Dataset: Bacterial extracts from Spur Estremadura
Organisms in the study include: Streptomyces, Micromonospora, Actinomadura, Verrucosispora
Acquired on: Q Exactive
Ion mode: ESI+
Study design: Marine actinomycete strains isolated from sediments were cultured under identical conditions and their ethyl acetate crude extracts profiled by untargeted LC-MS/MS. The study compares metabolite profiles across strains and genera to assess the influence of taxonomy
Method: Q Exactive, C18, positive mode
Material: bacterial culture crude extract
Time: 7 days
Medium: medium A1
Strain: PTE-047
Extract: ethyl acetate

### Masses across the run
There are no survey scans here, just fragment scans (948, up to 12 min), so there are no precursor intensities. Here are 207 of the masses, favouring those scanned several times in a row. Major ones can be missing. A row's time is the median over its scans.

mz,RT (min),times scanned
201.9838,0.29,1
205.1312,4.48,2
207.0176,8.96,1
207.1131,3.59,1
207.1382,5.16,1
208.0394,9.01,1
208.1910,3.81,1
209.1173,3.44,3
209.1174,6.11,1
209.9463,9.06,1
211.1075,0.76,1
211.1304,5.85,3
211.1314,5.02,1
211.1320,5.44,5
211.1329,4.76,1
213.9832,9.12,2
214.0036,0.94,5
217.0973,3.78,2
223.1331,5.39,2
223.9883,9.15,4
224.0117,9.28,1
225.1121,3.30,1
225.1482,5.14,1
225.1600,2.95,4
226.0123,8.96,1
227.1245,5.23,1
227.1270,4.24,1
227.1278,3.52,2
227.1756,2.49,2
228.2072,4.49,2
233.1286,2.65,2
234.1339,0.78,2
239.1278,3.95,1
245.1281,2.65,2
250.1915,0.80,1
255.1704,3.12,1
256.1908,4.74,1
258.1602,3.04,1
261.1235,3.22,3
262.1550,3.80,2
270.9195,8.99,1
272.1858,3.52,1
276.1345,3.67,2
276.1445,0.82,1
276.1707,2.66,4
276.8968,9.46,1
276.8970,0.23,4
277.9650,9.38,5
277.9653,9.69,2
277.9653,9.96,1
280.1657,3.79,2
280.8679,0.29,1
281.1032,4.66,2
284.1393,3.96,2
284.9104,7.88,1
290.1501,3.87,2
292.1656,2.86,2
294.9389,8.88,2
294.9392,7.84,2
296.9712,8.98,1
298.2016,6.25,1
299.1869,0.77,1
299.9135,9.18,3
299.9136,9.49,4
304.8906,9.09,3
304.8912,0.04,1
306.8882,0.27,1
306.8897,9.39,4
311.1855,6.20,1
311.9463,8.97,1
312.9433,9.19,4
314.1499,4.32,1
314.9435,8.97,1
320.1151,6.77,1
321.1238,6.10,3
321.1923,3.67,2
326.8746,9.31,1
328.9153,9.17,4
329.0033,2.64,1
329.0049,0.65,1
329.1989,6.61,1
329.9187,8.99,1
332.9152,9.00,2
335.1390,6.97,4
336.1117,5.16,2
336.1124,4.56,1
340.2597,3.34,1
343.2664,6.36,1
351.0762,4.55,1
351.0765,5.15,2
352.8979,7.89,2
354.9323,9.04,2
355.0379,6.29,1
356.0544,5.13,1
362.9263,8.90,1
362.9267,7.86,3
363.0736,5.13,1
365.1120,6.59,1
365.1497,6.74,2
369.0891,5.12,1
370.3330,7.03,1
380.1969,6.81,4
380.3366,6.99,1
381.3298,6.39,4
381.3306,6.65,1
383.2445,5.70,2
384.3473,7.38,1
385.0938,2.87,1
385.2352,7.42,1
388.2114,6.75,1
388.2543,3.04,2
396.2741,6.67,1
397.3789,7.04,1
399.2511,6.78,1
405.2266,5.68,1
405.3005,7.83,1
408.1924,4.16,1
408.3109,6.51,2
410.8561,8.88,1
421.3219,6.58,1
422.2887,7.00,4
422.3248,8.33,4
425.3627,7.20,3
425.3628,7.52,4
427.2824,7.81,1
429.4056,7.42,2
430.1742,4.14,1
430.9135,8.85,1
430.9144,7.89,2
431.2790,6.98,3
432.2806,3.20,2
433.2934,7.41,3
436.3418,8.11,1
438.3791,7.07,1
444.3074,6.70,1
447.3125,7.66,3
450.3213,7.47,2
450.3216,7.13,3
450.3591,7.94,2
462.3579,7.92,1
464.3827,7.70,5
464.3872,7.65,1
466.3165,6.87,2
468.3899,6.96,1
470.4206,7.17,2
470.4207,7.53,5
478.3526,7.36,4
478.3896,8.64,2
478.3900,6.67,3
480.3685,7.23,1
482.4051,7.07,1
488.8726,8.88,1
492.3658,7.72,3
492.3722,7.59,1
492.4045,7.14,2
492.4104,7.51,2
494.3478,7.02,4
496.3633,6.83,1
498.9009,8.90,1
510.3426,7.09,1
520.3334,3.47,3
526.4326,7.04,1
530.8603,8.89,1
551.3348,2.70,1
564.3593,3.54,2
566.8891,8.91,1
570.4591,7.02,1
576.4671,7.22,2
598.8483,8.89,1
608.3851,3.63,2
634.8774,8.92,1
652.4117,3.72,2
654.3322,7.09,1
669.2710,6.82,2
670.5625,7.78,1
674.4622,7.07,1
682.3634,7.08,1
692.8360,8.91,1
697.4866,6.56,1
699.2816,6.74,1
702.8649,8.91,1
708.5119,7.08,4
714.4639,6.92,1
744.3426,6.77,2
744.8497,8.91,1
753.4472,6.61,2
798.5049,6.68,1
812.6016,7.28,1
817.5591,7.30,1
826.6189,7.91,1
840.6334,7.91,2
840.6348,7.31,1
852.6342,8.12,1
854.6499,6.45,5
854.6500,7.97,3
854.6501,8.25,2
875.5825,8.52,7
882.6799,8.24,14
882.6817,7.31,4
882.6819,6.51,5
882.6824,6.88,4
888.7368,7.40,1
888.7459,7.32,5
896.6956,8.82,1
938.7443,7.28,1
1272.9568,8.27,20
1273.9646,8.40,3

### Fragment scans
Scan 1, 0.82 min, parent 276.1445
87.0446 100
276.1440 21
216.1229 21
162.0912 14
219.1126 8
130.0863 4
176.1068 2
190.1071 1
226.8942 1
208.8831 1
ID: [M+H]+ of C12H21NO6, probably 2-[bis(2-acetyloxyethyl)amino]ethyl acetate, CC(=O)OCCN(CCOC(C)=O)CCOC(C)=O. (p = 0.75). Likely class: Carboxylic acids and derivatives.
Ranked candidates for C12H21NO6 [M+H]+: 2-[bis(2-acetyloxyethyl)amino]ethyl acetate, CC(=O)OCCN(CCOC(C)=O)CCOC(C)=O, p=75% | not listed, p=25%
Fragment ions: 87.0446 C4H7O2+ (*CCOC(C)=O) | 162.0912 C10H12NO+ | 216.1229 C10H18NO4+ (*CCN(CCOC(C)=O)CCOC(C)=O) | 276.1440 C12H22NO6+ (precursor)

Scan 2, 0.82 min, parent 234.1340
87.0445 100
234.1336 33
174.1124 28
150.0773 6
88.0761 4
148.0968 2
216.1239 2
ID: [M+H]+ of C10H19NO5; best candidate, uncertain: 2-[2-acetyloxyethyl(2-hydroxyethyl)amino]ethyl acetate, CC(=O)OCCN(CCO)CCOC(C)=O. (p = 0.64). Likely class: Carboxylic acids and derivatives.
Ranked candidates for C10H19NO5 [M+H]+: 2-[2-acetyloxyethyl(2-hydroxyethyl)amino]ethyl acetate, CC(=O)OCCN(CCO)CCOC(C)=O, p=64% | not listed, p=36%
Fragment ions: 87.0445 C4H7O2+ (C6H13NO3 lost) | 174.1124 C8H16NO3+ (C2H4O2 lost) | 234.1336 C10H20NO5+ (precursor)

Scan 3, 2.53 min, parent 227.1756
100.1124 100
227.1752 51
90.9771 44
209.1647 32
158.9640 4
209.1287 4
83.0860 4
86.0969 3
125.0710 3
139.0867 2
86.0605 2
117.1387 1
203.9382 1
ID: [M+H]+ of C12H22N2O2; best candidate, uncertain: 1,8-diazacyclotetradecane-2,7-dione, O=C1CCCCC(=O)NCCCCCCN1. (p = 0.65).
Ranked candidates for C12H22N2O2 [M+H]+: 1,8-diazacyclotetradecane-2,7-dione, O=C1CCCCC(=O)NCCCCCCN1, p=65% | not listed, p=35%
Fragment ions: 100.1124 C6H14N+ (C6H9NO2 lost) | 209.1647 C12H21N2O+ (H2O lost) | 227.1752 C12H23N2O2+ (precursor)

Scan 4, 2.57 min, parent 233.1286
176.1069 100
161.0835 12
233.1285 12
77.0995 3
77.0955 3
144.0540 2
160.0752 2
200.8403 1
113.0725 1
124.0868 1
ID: [M+H]+ of C13H16N2O2; best candidate, uncertain: 2-[3-(dimethylamino)propyl]isoindole-1,3-dione, CN(C)CCCN1C(=O)c2ccccc2C1=O. A better scan would help confirm this. (p = 0.52).
Ranked candidates for C13H16N2O2 [M+H]+: 2-[3-(dimethylamino)propyl]isoindole-1,3-dione, CN(C)CCCN1C(=O)c2ccccc2C1=O, p=52% | not listed, p=48%
Fragment ions: 161.0835 C10H11NO+• | 176.1069 C11H14NO+ (C2H3NO lost) | 233.1285 C13H17N2O2+ (precursor)

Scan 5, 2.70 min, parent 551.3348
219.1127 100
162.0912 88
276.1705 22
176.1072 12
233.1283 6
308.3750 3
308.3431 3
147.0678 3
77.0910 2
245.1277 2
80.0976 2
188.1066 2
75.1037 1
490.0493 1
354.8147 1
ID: [2M+H]+ of C15H21N3O2, probably Physostigmine, CNC(=O)Oc1ccc2c(c1)C1(C)CCN(C)C1N2C. Another ion of the same compound would help confirm this. (p = 0.71).
Fragment ions: 162.0912 C10H12NO+ | 176.1072 C11H14NO+ | 219.1127 C12H15N2O2+ | 233.1283 C13H17N2O2+ | 276.1705 C15H22N3O2+

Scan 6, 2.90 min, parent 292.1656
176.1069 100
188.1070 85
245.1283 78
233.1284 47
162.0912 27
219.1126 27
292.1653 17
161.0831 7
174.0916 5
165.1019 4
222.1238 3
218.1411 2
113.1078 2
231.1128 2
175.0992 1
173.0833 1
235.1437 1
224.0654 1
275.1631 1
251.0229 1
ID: [M+H]+ of C15H21N3O3; best candidate, uncertain: Eseridine, CNC(=O)Oc1ccc2c(c1)C1(C)CCN(C)OC1N2C. (p = 0.61). Likely class: Indoles and derivatives.
Ranked candidates: Eseridine, CNC(=O)Oc1ccc2c(c1)C1(C)CCN(C)OC1N2C as [M+H]+, p=61% | CNC(=O)Oc1ccc2c(c1)C1(C)CC[N+](C)(O)C1N2C as [M]+, p=14% | CNC(=O)Oc1ccc2c(c1)N(C)C1(C)ON(C)CCC21 as [M+H]+, p=9% | not listed, p=16%
Fragment ions: 162.0912 C10H12NO+ (C5H10N2O2 lost) | 165.1019 C9H13N2O+ (C6H9NO2 lost) | 174.0916 C11H12NO+ (C4H10N2O2 lost) | 176.1069 C11H14NO+ (C4H8N2O2 lost) | 188.1070 C12H14NO+ (C3H8N2O2 lost) | 219.1126 C12H15N2O2+ (C3H7NO lost) | 233.1284 C13H17N2O2+ (C2H5NO lost) | 245.1283 C14H17N2O2+ (CH5NO lost) | 292.1653 C15H22N3O3+ (precursor)

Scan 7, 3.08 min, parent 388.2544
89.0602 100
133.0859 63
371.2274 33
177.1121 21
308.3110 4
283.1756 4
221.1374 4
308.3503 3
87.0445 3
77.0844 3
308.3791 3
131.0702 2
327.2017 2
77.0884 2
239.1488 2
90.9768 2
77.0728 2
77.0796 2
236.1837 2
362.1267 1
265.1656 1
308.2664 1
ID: [M+NH4]+ of C16H34O9: Octaethylene glycol, OCCOCCOCCOCCOCCOCCOCCOCCO. (p = 0.90). Likely class: Organooxygen compounds.
Ranked candidates for C16H34O9 [M+NH4]+: Octaethylene glycol, OCCOCCOCCOCCOCCOCCOCCOCCO, p=90% | not listed, p=10%
Fragment ions: 89.0602 C4H9O2+ (*CCOCCO) | 133.0859 C6H13O3+ (*CCOCCOCCO) | 177.1121 C8H17O4+ (*CCOCCOCCOCCO) | 371.2274 C16H35O9+ (NH3 lost)

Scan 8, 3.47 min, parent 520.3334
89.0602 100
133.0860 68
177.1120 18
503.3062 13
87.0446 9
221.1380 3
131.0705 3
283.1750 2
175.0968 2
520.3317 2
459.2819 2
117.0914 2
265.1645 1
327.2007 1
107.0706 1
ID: [M+NH4]+ of undecaethylene glycol (C22H46O12); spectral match. OCCOCCOCCOCCOCCOCCOCCOCCOCCOCCOCCO. Compound class: Organic oxygen compounds > Organooxygen compounds.
Fragment ions: 87.0446 C4H7O2+ | 89.0602 C4H9O2+ (*CCOCCO) | 131.0705 C6H11O3+ | 133.0860 C6H13O3+ (*CCOCCOCCO) | 175.0968 C8H15O4+ | 177.1120 C8H17O4+ (*CCOCCOCCOCCO) | 221.1380 C10H21O5+ (*CCOCCOCCOCCOCCO) | 503.3062 C22H47O12+ (NH3 lost) | 520.3317 C22H50NO12+ (precursor)

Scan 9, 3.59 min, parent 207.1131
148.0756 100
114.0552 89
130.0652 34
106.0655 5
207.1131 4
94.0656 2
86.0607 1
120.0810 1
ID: [M+H]+ of C11H14N2O2; best candidate, uncertain: N-Acetylkynuramine, CC(=O)NCCC(=O)c1ccccc1N. (p = 0.66).
Ranked candidates for C11H14N2O2 [M+H]+: N-Acetylkynuramine, CC(=O)NCCC(=O)c1ccccc1N, p=66% | not listed, p=34%
Fragment ions: 106.0655 C7H8N+ (C4H7NO2 lost) | 114.0552 C5H8NO2+ (C6H7N lost) | 130.0652 C9H8N+ (C2H7NO2 lost) | 148.0756 C9H10NO+ (C2H5NO lost) | 207.1131 C11H15N2O2+ (precursor)

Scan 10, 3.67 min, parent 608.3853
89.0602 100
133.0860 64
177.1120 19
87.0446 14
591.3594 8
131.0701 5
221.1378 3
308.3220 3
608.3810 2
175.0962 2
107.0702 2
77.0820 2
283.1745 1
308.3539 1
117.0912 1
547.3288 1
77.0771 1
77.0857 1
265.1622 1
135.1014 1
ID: [M+NH4]+ of C26H54O14. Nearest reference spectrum HO-PEG13-OH, OCCOCCOCCOCCOCCOCCOCCOCCOCCOCCOCCOCCOCCO; the fit is partial, so an isomer is as likely.
Fragment ions: 87.0446 C4H7O2+ | 89.0602 C4H9O2+ | 117.0912 C6H13O2+ | 133.0860 C6H13O3+ | 177.1120 C8H17O4+ | 221.1378 C10H21O5+ | 608.3810 C26H58NO14+ (precursor)

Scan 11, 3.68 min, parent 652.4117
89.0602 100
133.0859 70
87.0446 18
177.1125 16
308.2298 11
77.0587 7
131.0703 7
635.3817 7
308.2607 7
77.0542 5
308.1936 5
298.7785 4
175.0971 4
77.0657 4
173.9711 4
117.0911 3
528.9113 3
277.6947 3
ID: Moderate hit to HO-PEG14-OH, OCCOCCOCCOCCOCCOCCOCCOCCOCCOCCOCCOCCOCCOCCO; C28H58O15 as [M+NH4]+. The formula is firmer than the structure.
Fragment ions: 87.0446 C4H7O2+ | 89.0602 C4H9O2+ | 117.0911 C6H13O2+ | 131.0703 C6H11O3+ | 133.0859 C6H13O3+ | 175.0971 C8H15O4+ | 177.1125 C8H17O4+

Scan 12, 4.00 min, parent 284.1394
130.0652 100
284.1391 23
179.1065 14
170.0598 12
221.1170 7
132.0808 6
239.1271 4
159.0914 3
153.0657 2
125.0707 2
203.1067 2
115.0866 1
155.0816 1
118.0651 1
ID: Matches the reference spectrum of cyclo(L-Trp-L-Pro). Formula C16H17N3O2, ion [M+H]+, structure O=C1NC(Cc2c[nH]c3ccccc23)C(=O)N2CCCC12. No standard was run, so an isomer is possible. Class: Organic acids and derivatives > Carboxylic acids and derivatives.
Fragment ions: 115.0866 C5H11N2O+ (C11H7NO lost) | 125.0707 C6H9N2O+ (C10H9NO lost) | 130.0652 C9H8N+ indolylmethyl (quinolinium) | 132.0808 C9H10N+ (*Cc1c[nH]c2ccccc12) | 153.0657 C7H9N2O2+ (*C1NC(=O)C2CCCN2C1=O) | 155.0816 C7H11N2O2+ (*C1NC(=O)C2CCCN2C1=O) | 159.0914 C10H11N2+ tryptophan immonium | 170.0598 C11H8NO+ (C5H10N2O lost) | 284.1391 C16H18N3O2+ (precursor)

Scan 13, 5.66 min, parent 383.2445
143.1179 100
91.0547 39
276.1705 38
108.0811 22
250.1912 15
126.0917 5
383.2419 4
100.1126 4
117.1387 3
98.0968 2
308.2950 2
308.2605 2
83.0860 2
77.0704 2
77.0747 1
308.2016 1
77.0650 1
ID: [M+H]+ of C22H30N4O2, probably 1-benzyl-3-[6-(benzylcarbamoylamino)hexyl]urea, O=C(NCCCCCCNC(=O)NCc1ccccc1)NCc1ccccc1. (p = 0.74). Likely class: Benzene and substituted derivatives.
Ranked candidates for C22H30N4O2 [M+H]+: 1-benzyl-3-[6-(benzylcarbamoylamino)hexyl]urea, O=C(NCCCCCCNC(=O)NCc1ccccc1)NCc1ccccc1, p=74% | not listed, p=26%
Fragment ions: 91.0547 C7H7+ benzyl/tropylium | 108.0811 C7H10N+ (*NCc1ccccc1) | 126.0917 C7H12NO+ | 143.1179 C7H15N2O+ | 250.1912 C14H24N3O+ (*NCCCCCCNC(=O)NCc1ccccc1) | 276.1705 C15H22N3O2+ (*C(=O)NCCCCCCNC(=O)NCc1ccccc1) | 383.2419 C22H31N4O2+ (precursor)

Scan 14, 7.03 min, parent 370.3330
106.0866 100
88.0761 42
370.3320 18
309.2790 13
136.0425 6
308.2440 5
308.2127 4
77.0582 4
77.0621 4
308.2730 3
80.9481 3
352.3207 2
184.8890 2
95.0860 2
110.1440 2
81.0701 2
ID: Probably FA 18:1 amide of diethanolamine, C22H43NO3, as [M+H]+. (p = 0.76).
Fragment ions: 88.0761 C4H10NO+ | 106.0866 C4H12NO2+ | 309.2790 C20H37O2+ (C2H7NO lost) | 370.3320 C22H44NO3+ (precursor)

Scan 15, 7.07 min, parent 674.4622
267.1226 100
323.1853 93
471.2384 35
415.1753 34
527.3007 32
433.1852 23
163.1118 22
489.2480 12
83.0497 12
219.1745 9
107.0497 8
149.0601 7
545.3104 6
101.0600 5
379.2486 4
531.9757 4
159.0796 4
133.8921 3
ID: [M+NH4]+ of C39H60O8, probably CC(C)(C)c1cc(CCC(=O)OCC(CO)(CO)COC(=O)CCc2cc(C(C)(C)C)c(O)c(C(C)(C)C)c2)cc(C(C)(C)C)c1O. (p = 0.77). Likely class: Benzene and substituted derivatives.
Ranked candidates for C39H60O8 [M+NH4]+: CC(C)(C)c1cc(CCC(=O)OCC(CO)(CO)COC(=O)CCc2cc(C(C)(C)C)c(O)c(C(C)(C)C)c2)cc(C(C)(C)C)c1O, p=77% | not listed, p=23%
Fragment ions: 83.0497 C5H7O+ | 101.0600 C5H9O2+ | 107.0497 C7H7O+ hydroxybenzyl | 149.0601 C9H9O2+ | 163.1118 C11H15O+ | 219.1745 C15H23O+ (*Cc1cc(C(C)(C)C)c(O)c(C(C)(C)C)c1) | 267.1226 C14H19O5+ | 323.1853 C18H27O5+ | 379.2486 C22H35O5+ | 433.1852 C23H29O8+ | 489.2480 C27H37O8+ (C12H27N lost) | 545.3104 C31H45O8+ (C8H19N lost)

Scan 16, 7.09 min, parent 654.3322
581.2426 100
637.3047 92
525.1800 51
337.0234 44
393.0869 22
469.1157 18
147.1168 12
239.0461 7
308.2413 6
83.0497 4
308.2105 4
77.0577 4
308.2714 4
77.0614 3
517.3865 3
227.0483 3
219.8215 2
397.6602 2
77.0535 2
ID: [M+NH4]+ of C33H50O8P2; best candidate, uncertain: CC(C)(C)c1ccc(OP2(=O)OCC3(CO2)COP(=O)(Oc2ccc(C(C)(C)C)cc2C(C)(C)C)OC3)c(C(C)(C)C)c1. (p = 0.66). Likely class: Organic phosphoric acids and derivatives.
Ranked candidates for C33H50O8P2 [M+NH4]+: CC(C)(C)c1ccc(OP2(=O)OCC3(CO2)COP(=O)(Oc2ccc(C(C)(C)C)cc2C(C)(C)C)OC3)c(C(C)(C)C)c1, p=66% | not listed, p=34%
Fragment ions: 83.0497 C5H7O+ | 147.1168 C11H15+ | 239.0461 C11H12O4P+ | 337.0234 C11H15O8P2+ | 393.0869 C15H23O8P2+ | 525.1800 C25H35O8P2+ (C8H19N lost) | 581.2426 C29H43O8P2+ (C4H11N lost) | 637.3047 C33H51O8P2+ (NH3 lost)

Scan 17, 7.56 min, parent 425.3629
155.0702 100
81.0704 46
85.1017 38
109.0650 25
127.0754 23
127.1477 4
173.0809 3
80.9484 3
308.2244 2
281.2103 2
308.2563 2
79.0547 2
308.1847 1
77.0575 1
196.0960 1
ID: [M+H]+ of C26H48O4, probably DINCH, CC(C)CCCCCCOC(=O)C1CCCCC1C(=O)OCCCCCCC(C)C. (p = 0.82). Likely class: Fatty Acyls.
Ranked candidates for C26H48O4 [M+H]+: DINCH, CC(C)CCCCCCOC(=O)C1CCCCC1C(=O)OCCCCCCC(C)C, p=82% | dinonyl cyclohexane-1,2-dicarboxylate, CCCCCCCCCOC(=O)C1CCCCC1C(=O)OCCCCCCCCC, p=4% | not listed, p=14%
Fragment ions: 81.0704 C6H9+ | 85.1017 C6H13+ (*CCCC(C)C) | 109.0650 C7H9O+ | 127.0754 C7H11O2+ | 155.0702 C8H11O3+

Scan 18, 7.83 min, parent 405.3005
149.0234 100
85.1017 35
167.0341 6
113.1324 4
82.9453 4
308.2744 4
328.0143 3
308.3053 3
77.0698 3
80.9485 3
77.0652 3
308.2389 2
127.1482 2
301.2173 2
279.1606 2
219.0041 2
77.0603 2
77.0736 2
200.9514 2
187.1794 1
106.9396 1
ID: Tentatively 2-O-(6-methylheptyl) 1-O-nonyl benzene-1,2-dicarboxylate, CCCCCCCCCOC(=O)c1ccccc1C(=O)OCCCCCC(C)C or a related isomer (C25H40O4, [M+H]+). (p = 0.52). Likely class: Benzene and substituted derivatives.
Fragment ions: 85.1017 C6H13+ | 113.1324 C8H17+ | 149.0234 C8H5O3+ | 167.0341 C8H7O4+

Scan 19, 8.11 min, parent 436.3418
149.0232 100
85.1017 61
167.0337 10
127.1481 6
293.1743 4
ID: [M+NH4]+ of C26H42O4; probably Diisononyl phthalate, CC(C)CCCCCCOC(=O)c1ccccc1C(=O)OCCCCCCC(C)C or a near isomer. (p = 0.75). Likely class: Benzene and substituted derivatives.
Fragment ions: 85.1017 C6H13+ | 127.1481 C9H19+ | 149.0232 C8H5O3+ | 167.0337 C8H7O4+ | 293.1743 C17H25O4+ (C9H21N lost)

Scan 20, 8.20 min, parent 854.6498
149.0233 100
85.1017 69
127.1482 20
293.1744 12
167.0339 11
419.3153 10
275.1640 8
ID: Tentatively Diisononyl phthalate, CC(C)CCCCCCOC(=O)c1ccccc1C(=O)OCCCCCCC(C)C or a related isomer (C26H42O4, [2M+NH4]+). Another ion of the same compound would help confirm this. (p = 0.58).
Fragment ions: 85.1017 C6H13+ | 127.1482 C9H19+ | 149.0233 C8H5O3+ | 167.0339 C8H7O4+ | 275.1640 C17H23O3+ | 293.1744 C17H25O4+ | 419.3153 C26H43O4+

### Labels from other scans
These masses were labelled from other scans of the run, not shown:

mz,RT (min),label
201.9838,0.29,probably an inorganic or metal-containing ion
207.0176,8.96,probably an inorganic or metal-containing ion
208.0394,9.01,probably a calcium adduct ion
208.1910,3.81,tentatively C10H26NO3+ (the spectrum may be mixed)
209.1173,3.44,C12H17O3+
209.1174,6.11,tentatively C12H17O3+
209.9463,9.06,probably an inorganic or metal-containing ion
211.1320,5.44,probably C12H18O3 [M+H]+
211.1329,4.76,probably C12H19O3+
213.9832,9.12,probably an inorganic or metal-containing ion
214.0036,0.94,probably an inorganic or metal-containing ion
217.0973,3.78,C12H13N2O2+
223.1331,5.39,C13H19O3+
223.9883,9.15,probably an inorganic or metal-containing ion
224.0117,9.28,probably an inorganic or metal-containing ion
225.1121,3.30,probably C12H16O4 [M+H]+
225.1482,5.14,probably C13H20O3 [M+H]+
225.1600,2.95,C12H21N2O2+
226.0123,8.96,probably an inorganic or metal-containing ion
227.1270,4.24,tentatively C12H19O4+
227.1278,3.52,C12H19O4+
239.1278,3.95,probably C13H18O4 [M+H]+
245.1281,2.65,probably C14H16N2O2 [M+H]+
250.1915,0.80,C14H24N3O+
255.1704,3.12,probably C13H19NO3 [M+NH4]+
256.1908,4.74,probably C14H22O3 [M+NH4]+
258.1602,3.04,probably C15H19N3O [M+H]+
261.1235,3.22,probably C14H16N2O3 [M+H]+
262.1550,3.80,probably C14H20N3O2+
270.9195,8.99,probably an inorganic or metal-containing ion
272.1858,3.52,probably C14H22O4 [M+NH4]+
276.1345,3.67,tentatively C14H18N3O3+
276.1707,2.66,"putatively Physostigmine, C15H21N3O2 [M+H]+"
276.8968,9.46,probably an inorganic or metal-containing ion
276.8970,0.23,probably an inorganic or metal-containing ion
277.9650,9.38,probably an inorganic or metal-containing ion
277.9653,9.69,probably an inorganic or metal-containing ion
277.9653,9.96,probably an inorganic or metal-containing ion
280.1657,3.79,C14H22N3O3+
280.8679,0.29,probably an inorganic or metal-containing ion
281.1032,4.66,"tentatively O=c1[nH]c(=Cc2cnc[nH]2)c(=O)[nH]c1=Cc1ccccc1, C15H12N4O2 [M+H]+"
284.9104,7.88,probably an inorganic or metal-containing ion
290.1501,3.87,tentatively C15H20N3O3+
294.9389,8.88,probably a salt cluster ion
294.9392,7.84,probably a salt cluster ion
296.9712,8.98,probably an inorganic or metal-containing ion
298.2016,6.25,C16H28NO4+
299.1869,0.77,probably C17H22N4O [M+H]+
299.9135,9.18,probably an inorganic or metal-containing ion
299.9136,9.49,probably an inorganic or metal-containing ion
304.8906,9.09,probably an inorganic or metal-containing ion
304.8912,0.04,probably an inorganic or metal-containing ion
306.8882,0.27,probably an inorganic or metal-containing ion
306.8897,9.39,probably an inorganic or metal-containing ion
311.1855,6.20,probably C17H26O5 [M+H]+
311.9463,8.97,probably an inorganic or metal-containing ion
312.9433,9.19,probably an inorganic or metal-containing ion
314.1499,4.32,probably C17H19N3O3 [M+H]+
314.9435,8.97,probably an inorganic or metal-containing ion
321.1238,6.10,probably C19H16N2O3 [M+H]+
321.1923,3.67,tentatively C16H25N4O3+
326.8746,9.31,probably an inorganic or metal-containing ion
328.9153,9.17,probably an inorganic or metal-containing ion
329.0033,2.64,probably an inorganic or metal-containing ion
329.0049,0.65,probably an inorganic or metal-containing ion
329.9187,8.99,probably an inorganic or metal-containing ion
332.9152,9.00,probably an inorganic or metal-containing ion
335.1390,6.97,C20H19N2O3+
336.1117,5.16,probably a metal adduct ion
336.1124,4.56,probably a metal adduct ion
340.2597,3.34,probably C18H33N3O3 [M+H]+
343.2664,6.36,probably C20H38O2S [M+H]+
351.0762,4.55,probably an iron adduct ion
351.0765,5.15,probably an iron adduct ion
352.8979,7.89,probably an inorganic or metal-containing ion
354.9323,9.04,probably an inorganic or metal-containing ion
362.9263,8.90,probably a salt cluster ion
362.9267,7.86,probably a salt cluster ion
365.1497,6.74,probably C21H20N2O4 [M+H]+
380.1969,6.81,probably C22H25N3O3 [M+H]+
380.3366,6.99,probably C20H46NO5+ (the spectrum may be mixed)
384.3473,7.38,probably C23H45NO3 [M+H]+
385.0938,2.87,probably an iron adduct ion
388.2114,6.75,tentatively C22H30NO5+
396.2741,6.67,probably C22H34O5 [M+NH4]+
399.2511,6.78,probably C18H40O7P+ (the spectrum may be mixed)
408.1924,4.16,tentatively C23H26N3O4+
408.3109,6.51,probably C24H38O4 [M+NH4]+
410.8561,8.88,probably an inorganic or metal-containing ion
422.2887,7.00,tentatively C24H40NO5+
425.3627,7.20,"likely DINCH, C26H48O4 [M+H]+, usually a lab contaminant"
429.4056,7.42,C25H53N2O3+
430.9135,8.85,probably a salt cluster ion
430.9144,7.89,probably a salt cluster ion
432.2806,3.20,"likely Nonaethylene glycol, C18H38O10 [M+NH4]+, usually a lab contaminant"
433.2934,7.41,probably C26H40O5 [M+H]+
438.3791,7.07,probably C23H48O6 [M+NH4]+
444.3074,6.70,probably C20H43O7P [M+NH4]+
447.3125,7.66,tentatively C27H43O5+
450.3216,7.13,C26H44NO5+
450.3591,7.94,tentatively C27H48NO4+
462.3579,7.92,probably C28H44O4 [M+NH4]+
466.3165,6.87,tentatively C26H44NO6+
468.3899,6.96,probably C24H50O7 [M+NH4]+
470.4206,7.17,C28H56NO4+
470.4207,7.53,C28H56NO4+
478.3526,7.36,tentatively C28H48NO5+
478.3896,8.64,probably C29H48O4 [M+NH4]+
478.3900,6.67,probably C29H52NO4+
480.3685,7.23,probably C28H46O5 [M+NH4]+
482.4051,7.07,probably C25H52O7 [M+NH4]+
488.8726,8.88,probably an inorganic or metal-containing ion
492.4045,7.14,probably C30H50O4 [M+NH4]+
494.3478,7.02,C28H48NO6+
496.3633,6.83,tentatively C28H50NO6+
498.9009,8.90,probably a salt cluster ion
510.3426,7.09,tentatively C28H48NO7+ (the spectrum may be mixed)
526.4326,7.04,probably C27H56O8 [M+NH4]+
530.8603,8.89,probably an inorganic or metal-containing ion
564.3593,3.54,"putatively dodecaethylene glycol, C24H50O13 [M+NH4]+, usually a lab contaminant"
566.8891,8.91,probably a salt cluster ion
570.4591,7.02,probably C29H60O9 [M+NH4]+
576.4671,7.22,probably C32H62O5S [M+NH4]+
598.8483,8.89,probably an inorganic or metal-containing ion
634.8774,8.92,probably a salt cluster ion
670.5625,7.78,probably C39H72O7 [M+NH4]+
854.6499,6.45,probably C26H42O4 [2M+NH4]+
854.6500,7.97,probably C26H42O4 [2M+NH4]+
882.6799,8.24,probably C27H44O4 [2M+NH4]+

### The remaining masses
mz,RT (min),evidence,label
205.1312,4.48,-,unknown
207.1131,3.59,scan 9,"tentatively N-Acetylkynuramine, C11H14N2O2 [M+H]+"
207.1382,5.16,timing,probably [M+H-H2O]+ of the molecule that gives 225.1482 (C13H20O3)
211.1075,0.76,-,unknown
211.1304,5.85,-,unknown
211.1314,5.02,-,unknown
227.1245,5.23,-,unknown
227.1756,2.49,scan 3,"tentatively 1,8-diazacyclotetradecane-2,7-dione, C12H22N2O2 [M+H]+, usually a lab contaminant"
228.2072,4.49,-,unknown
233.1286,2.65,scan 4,"tentatively 2-[3-(dimethylamino)propyl]isoindole-1,3-dione, C13H16N2O2 [M+H]+"
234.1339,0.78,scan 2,"tentatively 2-[2-acetyloxyethyl(2-hydroxyethyl)amino]ethyl acetate, C10H19NO5 [M+H]+"
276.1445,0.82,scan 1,"likely 2-[bis(2-acetyloxyethyl)amino]ethyl acetate, C12H21NO6 [M+H]+, usually a lab contaminant"
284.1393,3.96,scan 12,"putatively cyclo(L-Trp-L-Pro), C16H17N3O2 [M+H]+"
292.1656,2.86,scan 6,"tentatively Eseridine, C15H21N3O3 [M+H]+"
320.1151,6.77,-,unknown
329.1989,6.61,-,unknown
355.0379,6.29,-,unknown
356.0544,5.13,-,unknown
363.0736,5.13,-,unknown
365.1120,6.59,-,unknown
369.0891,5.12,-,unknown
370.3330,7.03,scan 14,"likely FA 18:1 amide of diethanolamine, C22H43NO3 [M+H]+, usually a lab contaminant"
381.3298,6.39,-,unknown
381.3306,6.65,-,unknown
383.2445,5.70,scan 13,"likely 1-benzyl-3-[6-(benzylcarbamoylamino)hexyl]urea, C22H30N4O2 [M+H]+, usually a lab contaminant"
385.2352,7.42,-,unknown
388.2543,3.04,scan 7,"Octaethylene glycol, C16H34O9 [M+NH4]+, usually a lab contaminant"
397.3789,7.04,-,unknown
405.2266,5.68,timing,"probably [M+Na]+ of the molecule that gives 383.2445 (C22H30N4O2), usually a lab contaminant"
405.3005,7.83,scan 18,"tentatively 2-O-(6-methylheptyl) 1-O-nonyl benzene-1,2-dicarboxylate or an isomer, C25H40O4 [M+H]+, usually a lab contaminant"
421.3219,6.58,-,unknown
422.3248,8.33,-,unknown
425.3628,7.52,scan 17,"likely DINCH, C26H48O4 [M+H]+, usually a lab contaminant"
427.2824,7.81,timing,"probably [M+Na]+ of the molecule that gives 405.3005 (C25H40O4), usually a lab contaminant"
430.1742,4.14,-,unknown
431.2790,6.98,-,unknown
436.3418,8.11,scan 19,"likely Diisononyl phthalate or an isomer, C26H42O4 [M+NH4]+, usually a lab contaminant"
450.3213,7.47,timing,probably [M+NH4]+ of the molecule that gives 433.2934 (C26H40O5)
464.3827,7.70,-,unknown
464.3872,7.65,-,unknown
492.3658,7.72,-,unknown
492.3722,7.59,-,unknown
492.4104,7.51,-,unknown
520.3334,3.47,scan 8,"putatively undecaethylene glycol, C22H46O12 [M+NH4]+, usually a lab contaminant"
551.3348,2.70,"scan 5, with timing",probably [2M+H]+ of the molecule that gives 276.1707 (putatively Physostigmine)
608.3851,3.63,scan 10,"tentatively HO-PEG13-OH or an isomer, C26H54O14 [M+NH4]+, usually a lab contaminant"
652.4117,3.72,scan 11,"tentatively HO-PEG14-OH or an isomer, C28H58O15 [M+NH4]+, usually a lab contaminant"
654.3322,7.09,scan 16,"tentatively CC(C)(C)c1ccc(OP2(=O)OCC3(CO2)COP(=O)(Oc2ccc(C(C)(C)C)cc2C(C)(C)C)OC3)c(C(C)(C)C)c1, C33H50O8P2 [M+NH4]+, usually a lab contaminant"
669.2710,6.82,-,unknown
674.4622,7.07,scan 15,"likely CC(C)(C)c1cc(CCC(=O)OCC(CO)(CO)COC(=O)CCc2cc(C(C)(C)C)c(O)c(C(C)(C)C)c2)cc(C(C)(C)C)c1O, C39H60O8 [M+NH4]+, usually a lab contaminant"
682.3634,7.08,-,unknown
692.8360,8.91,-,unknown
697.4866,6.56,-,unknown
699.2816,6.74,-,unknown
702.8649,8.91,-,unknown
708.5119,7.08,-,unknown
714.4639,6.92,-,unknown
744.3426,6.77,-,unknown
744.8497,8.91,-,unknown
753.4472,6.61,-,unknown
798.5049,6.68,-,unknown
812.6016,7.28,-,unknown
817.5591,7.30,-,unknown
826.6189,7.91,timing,"probably [2M+NH4]+ of the molecule that gives 405.3005 (C25H40O4), usually a lab contaminant"
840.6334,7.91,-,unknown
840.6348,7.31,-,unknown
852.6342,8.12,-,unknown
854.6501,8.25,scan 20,"tentatively Diisononyl phthalate or an isomer, C26H42O4 [2M+NH4]+, usually a lab contaminant"
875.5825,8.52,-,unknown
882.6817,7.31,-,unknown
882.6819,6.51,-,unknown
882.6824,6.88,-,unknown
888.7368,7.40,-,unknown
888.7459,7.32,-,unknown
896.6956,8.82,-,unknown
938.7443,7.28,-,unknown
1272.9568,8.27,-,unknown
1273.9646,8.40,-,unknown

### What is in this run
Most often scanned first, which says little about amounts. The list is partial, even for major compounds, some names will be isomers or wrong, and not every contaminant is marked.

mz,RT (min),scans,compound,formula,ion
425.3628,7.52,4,"likely DINCH, usually a lab contaminant",C26H48O4,[M+H]+
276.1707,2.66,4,putatively Physostigmine,C15H21N3O2,[M+H]+
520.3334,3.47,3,"putatively undecaethylene glycol, usually a lab contaminant",C22H46O12,[M+NH4]+
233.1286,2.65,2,"tentatively 2-[3-(dimethylamino)propyl]isoindole-1,3-dione",C13H16N2O2,[M+H]+
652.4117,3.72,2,"tentatively HO-PEG14-OH or an isomer, usually a lab contaminant",C28H58O15,[M+NH4]+
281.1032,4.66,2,tentatively O=c1[nH]c(=Cc2cnc[nH]2)c(=O)[nH]c1=Cc1ccccc1,C15H12N4O2,[M+H]+
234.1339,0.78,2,tentatively 2-[2-acetyloxyethyl(2-hydroxyethyl)amino]ethyl acetate,C10H19NO5,[M+H]+
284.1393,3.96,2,putatively cyclo(L-Trp-L-Pro),C16H17N3O2,[M+H]+
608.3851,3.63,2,"tentatively HO-PEG13-OH or an isomer, usually a lab contaminant",C26H54O14,[M+NH4]+
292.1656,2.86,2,tentatively Eseridine,C15H21N3O3,[M+H]+
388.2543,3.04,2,"Octaethylene glycol, usually a lab contaminant",C16H34O9,[M+NH4]+
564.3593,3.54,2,"putatively dodecaethylene glycol, usually a lab contaminant",C24H50O13,[M+NH4]+
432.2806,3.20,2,"likely Nonaethylene glycol, usually a lab contaminant",C18H38O10,[M+NH4]+
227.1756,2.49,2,"tentatively 1,8-diazacyclotetradecane-2,7-dione, usually a lab contaminant",C12H22N2O2,[M+H]+
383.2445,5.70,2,"likely 1-benzyl-3-[6-(benzylcarbamoylamino)hexyl]urea, usually a lab contaminant",C22H30N4O2,[M+H]+
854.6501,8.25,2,"tentatively Diisononyl phthalate or an isomer, usually a lab contaminant",C26H42O4,[2M+NH4]+
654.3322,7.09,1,"tentatively CC(C)(C)c1ccc(OP2(=O)OCC3(CO2)COP(=O)(Oc2ccc(C(C)(C)C)cc2C(C)(C)C)OC3)c(C(C)(C)C)c1, usually a lab contaminant",C33H50O8P2,[M+NH4]+
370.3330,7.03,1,"likely FA 18:1 amide of diethanolamine, usually a lab contaminant",C22H43NO3,[M+H]+
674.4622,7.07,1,"likely CC(C)(C)c1cc(CCC(=O)OCC(CO)(CO)COC(=O)CCc2cc(C(C)(C)C)c(O)c(C(C)(C)C)c2)cc(C(C)(C)C)c1O, usually a lab contaminant",C39H60O8,[M+NH4]+
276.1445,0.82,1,"likely 2-[bis(2-acetyloxyethyl)amino]ethyl acetate, usually a lab contaminant",C12H21NO6,[M+H]+
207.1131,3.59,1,tentatively N-Acetylkynuramine,C11H14N2O2,[M+H]+
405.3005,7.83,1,"tentatively 2-O-(6-methylheptyl) 1-O-nonyl benzene-1,2-dicarboxylate or an isomer, usually a lab contaminant",C25H40O4,[M+H]+
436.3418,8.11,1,"likely Diisononyl phthalate or an isomer, usually a lab contaminant",C26H42O4,[M+NH4]+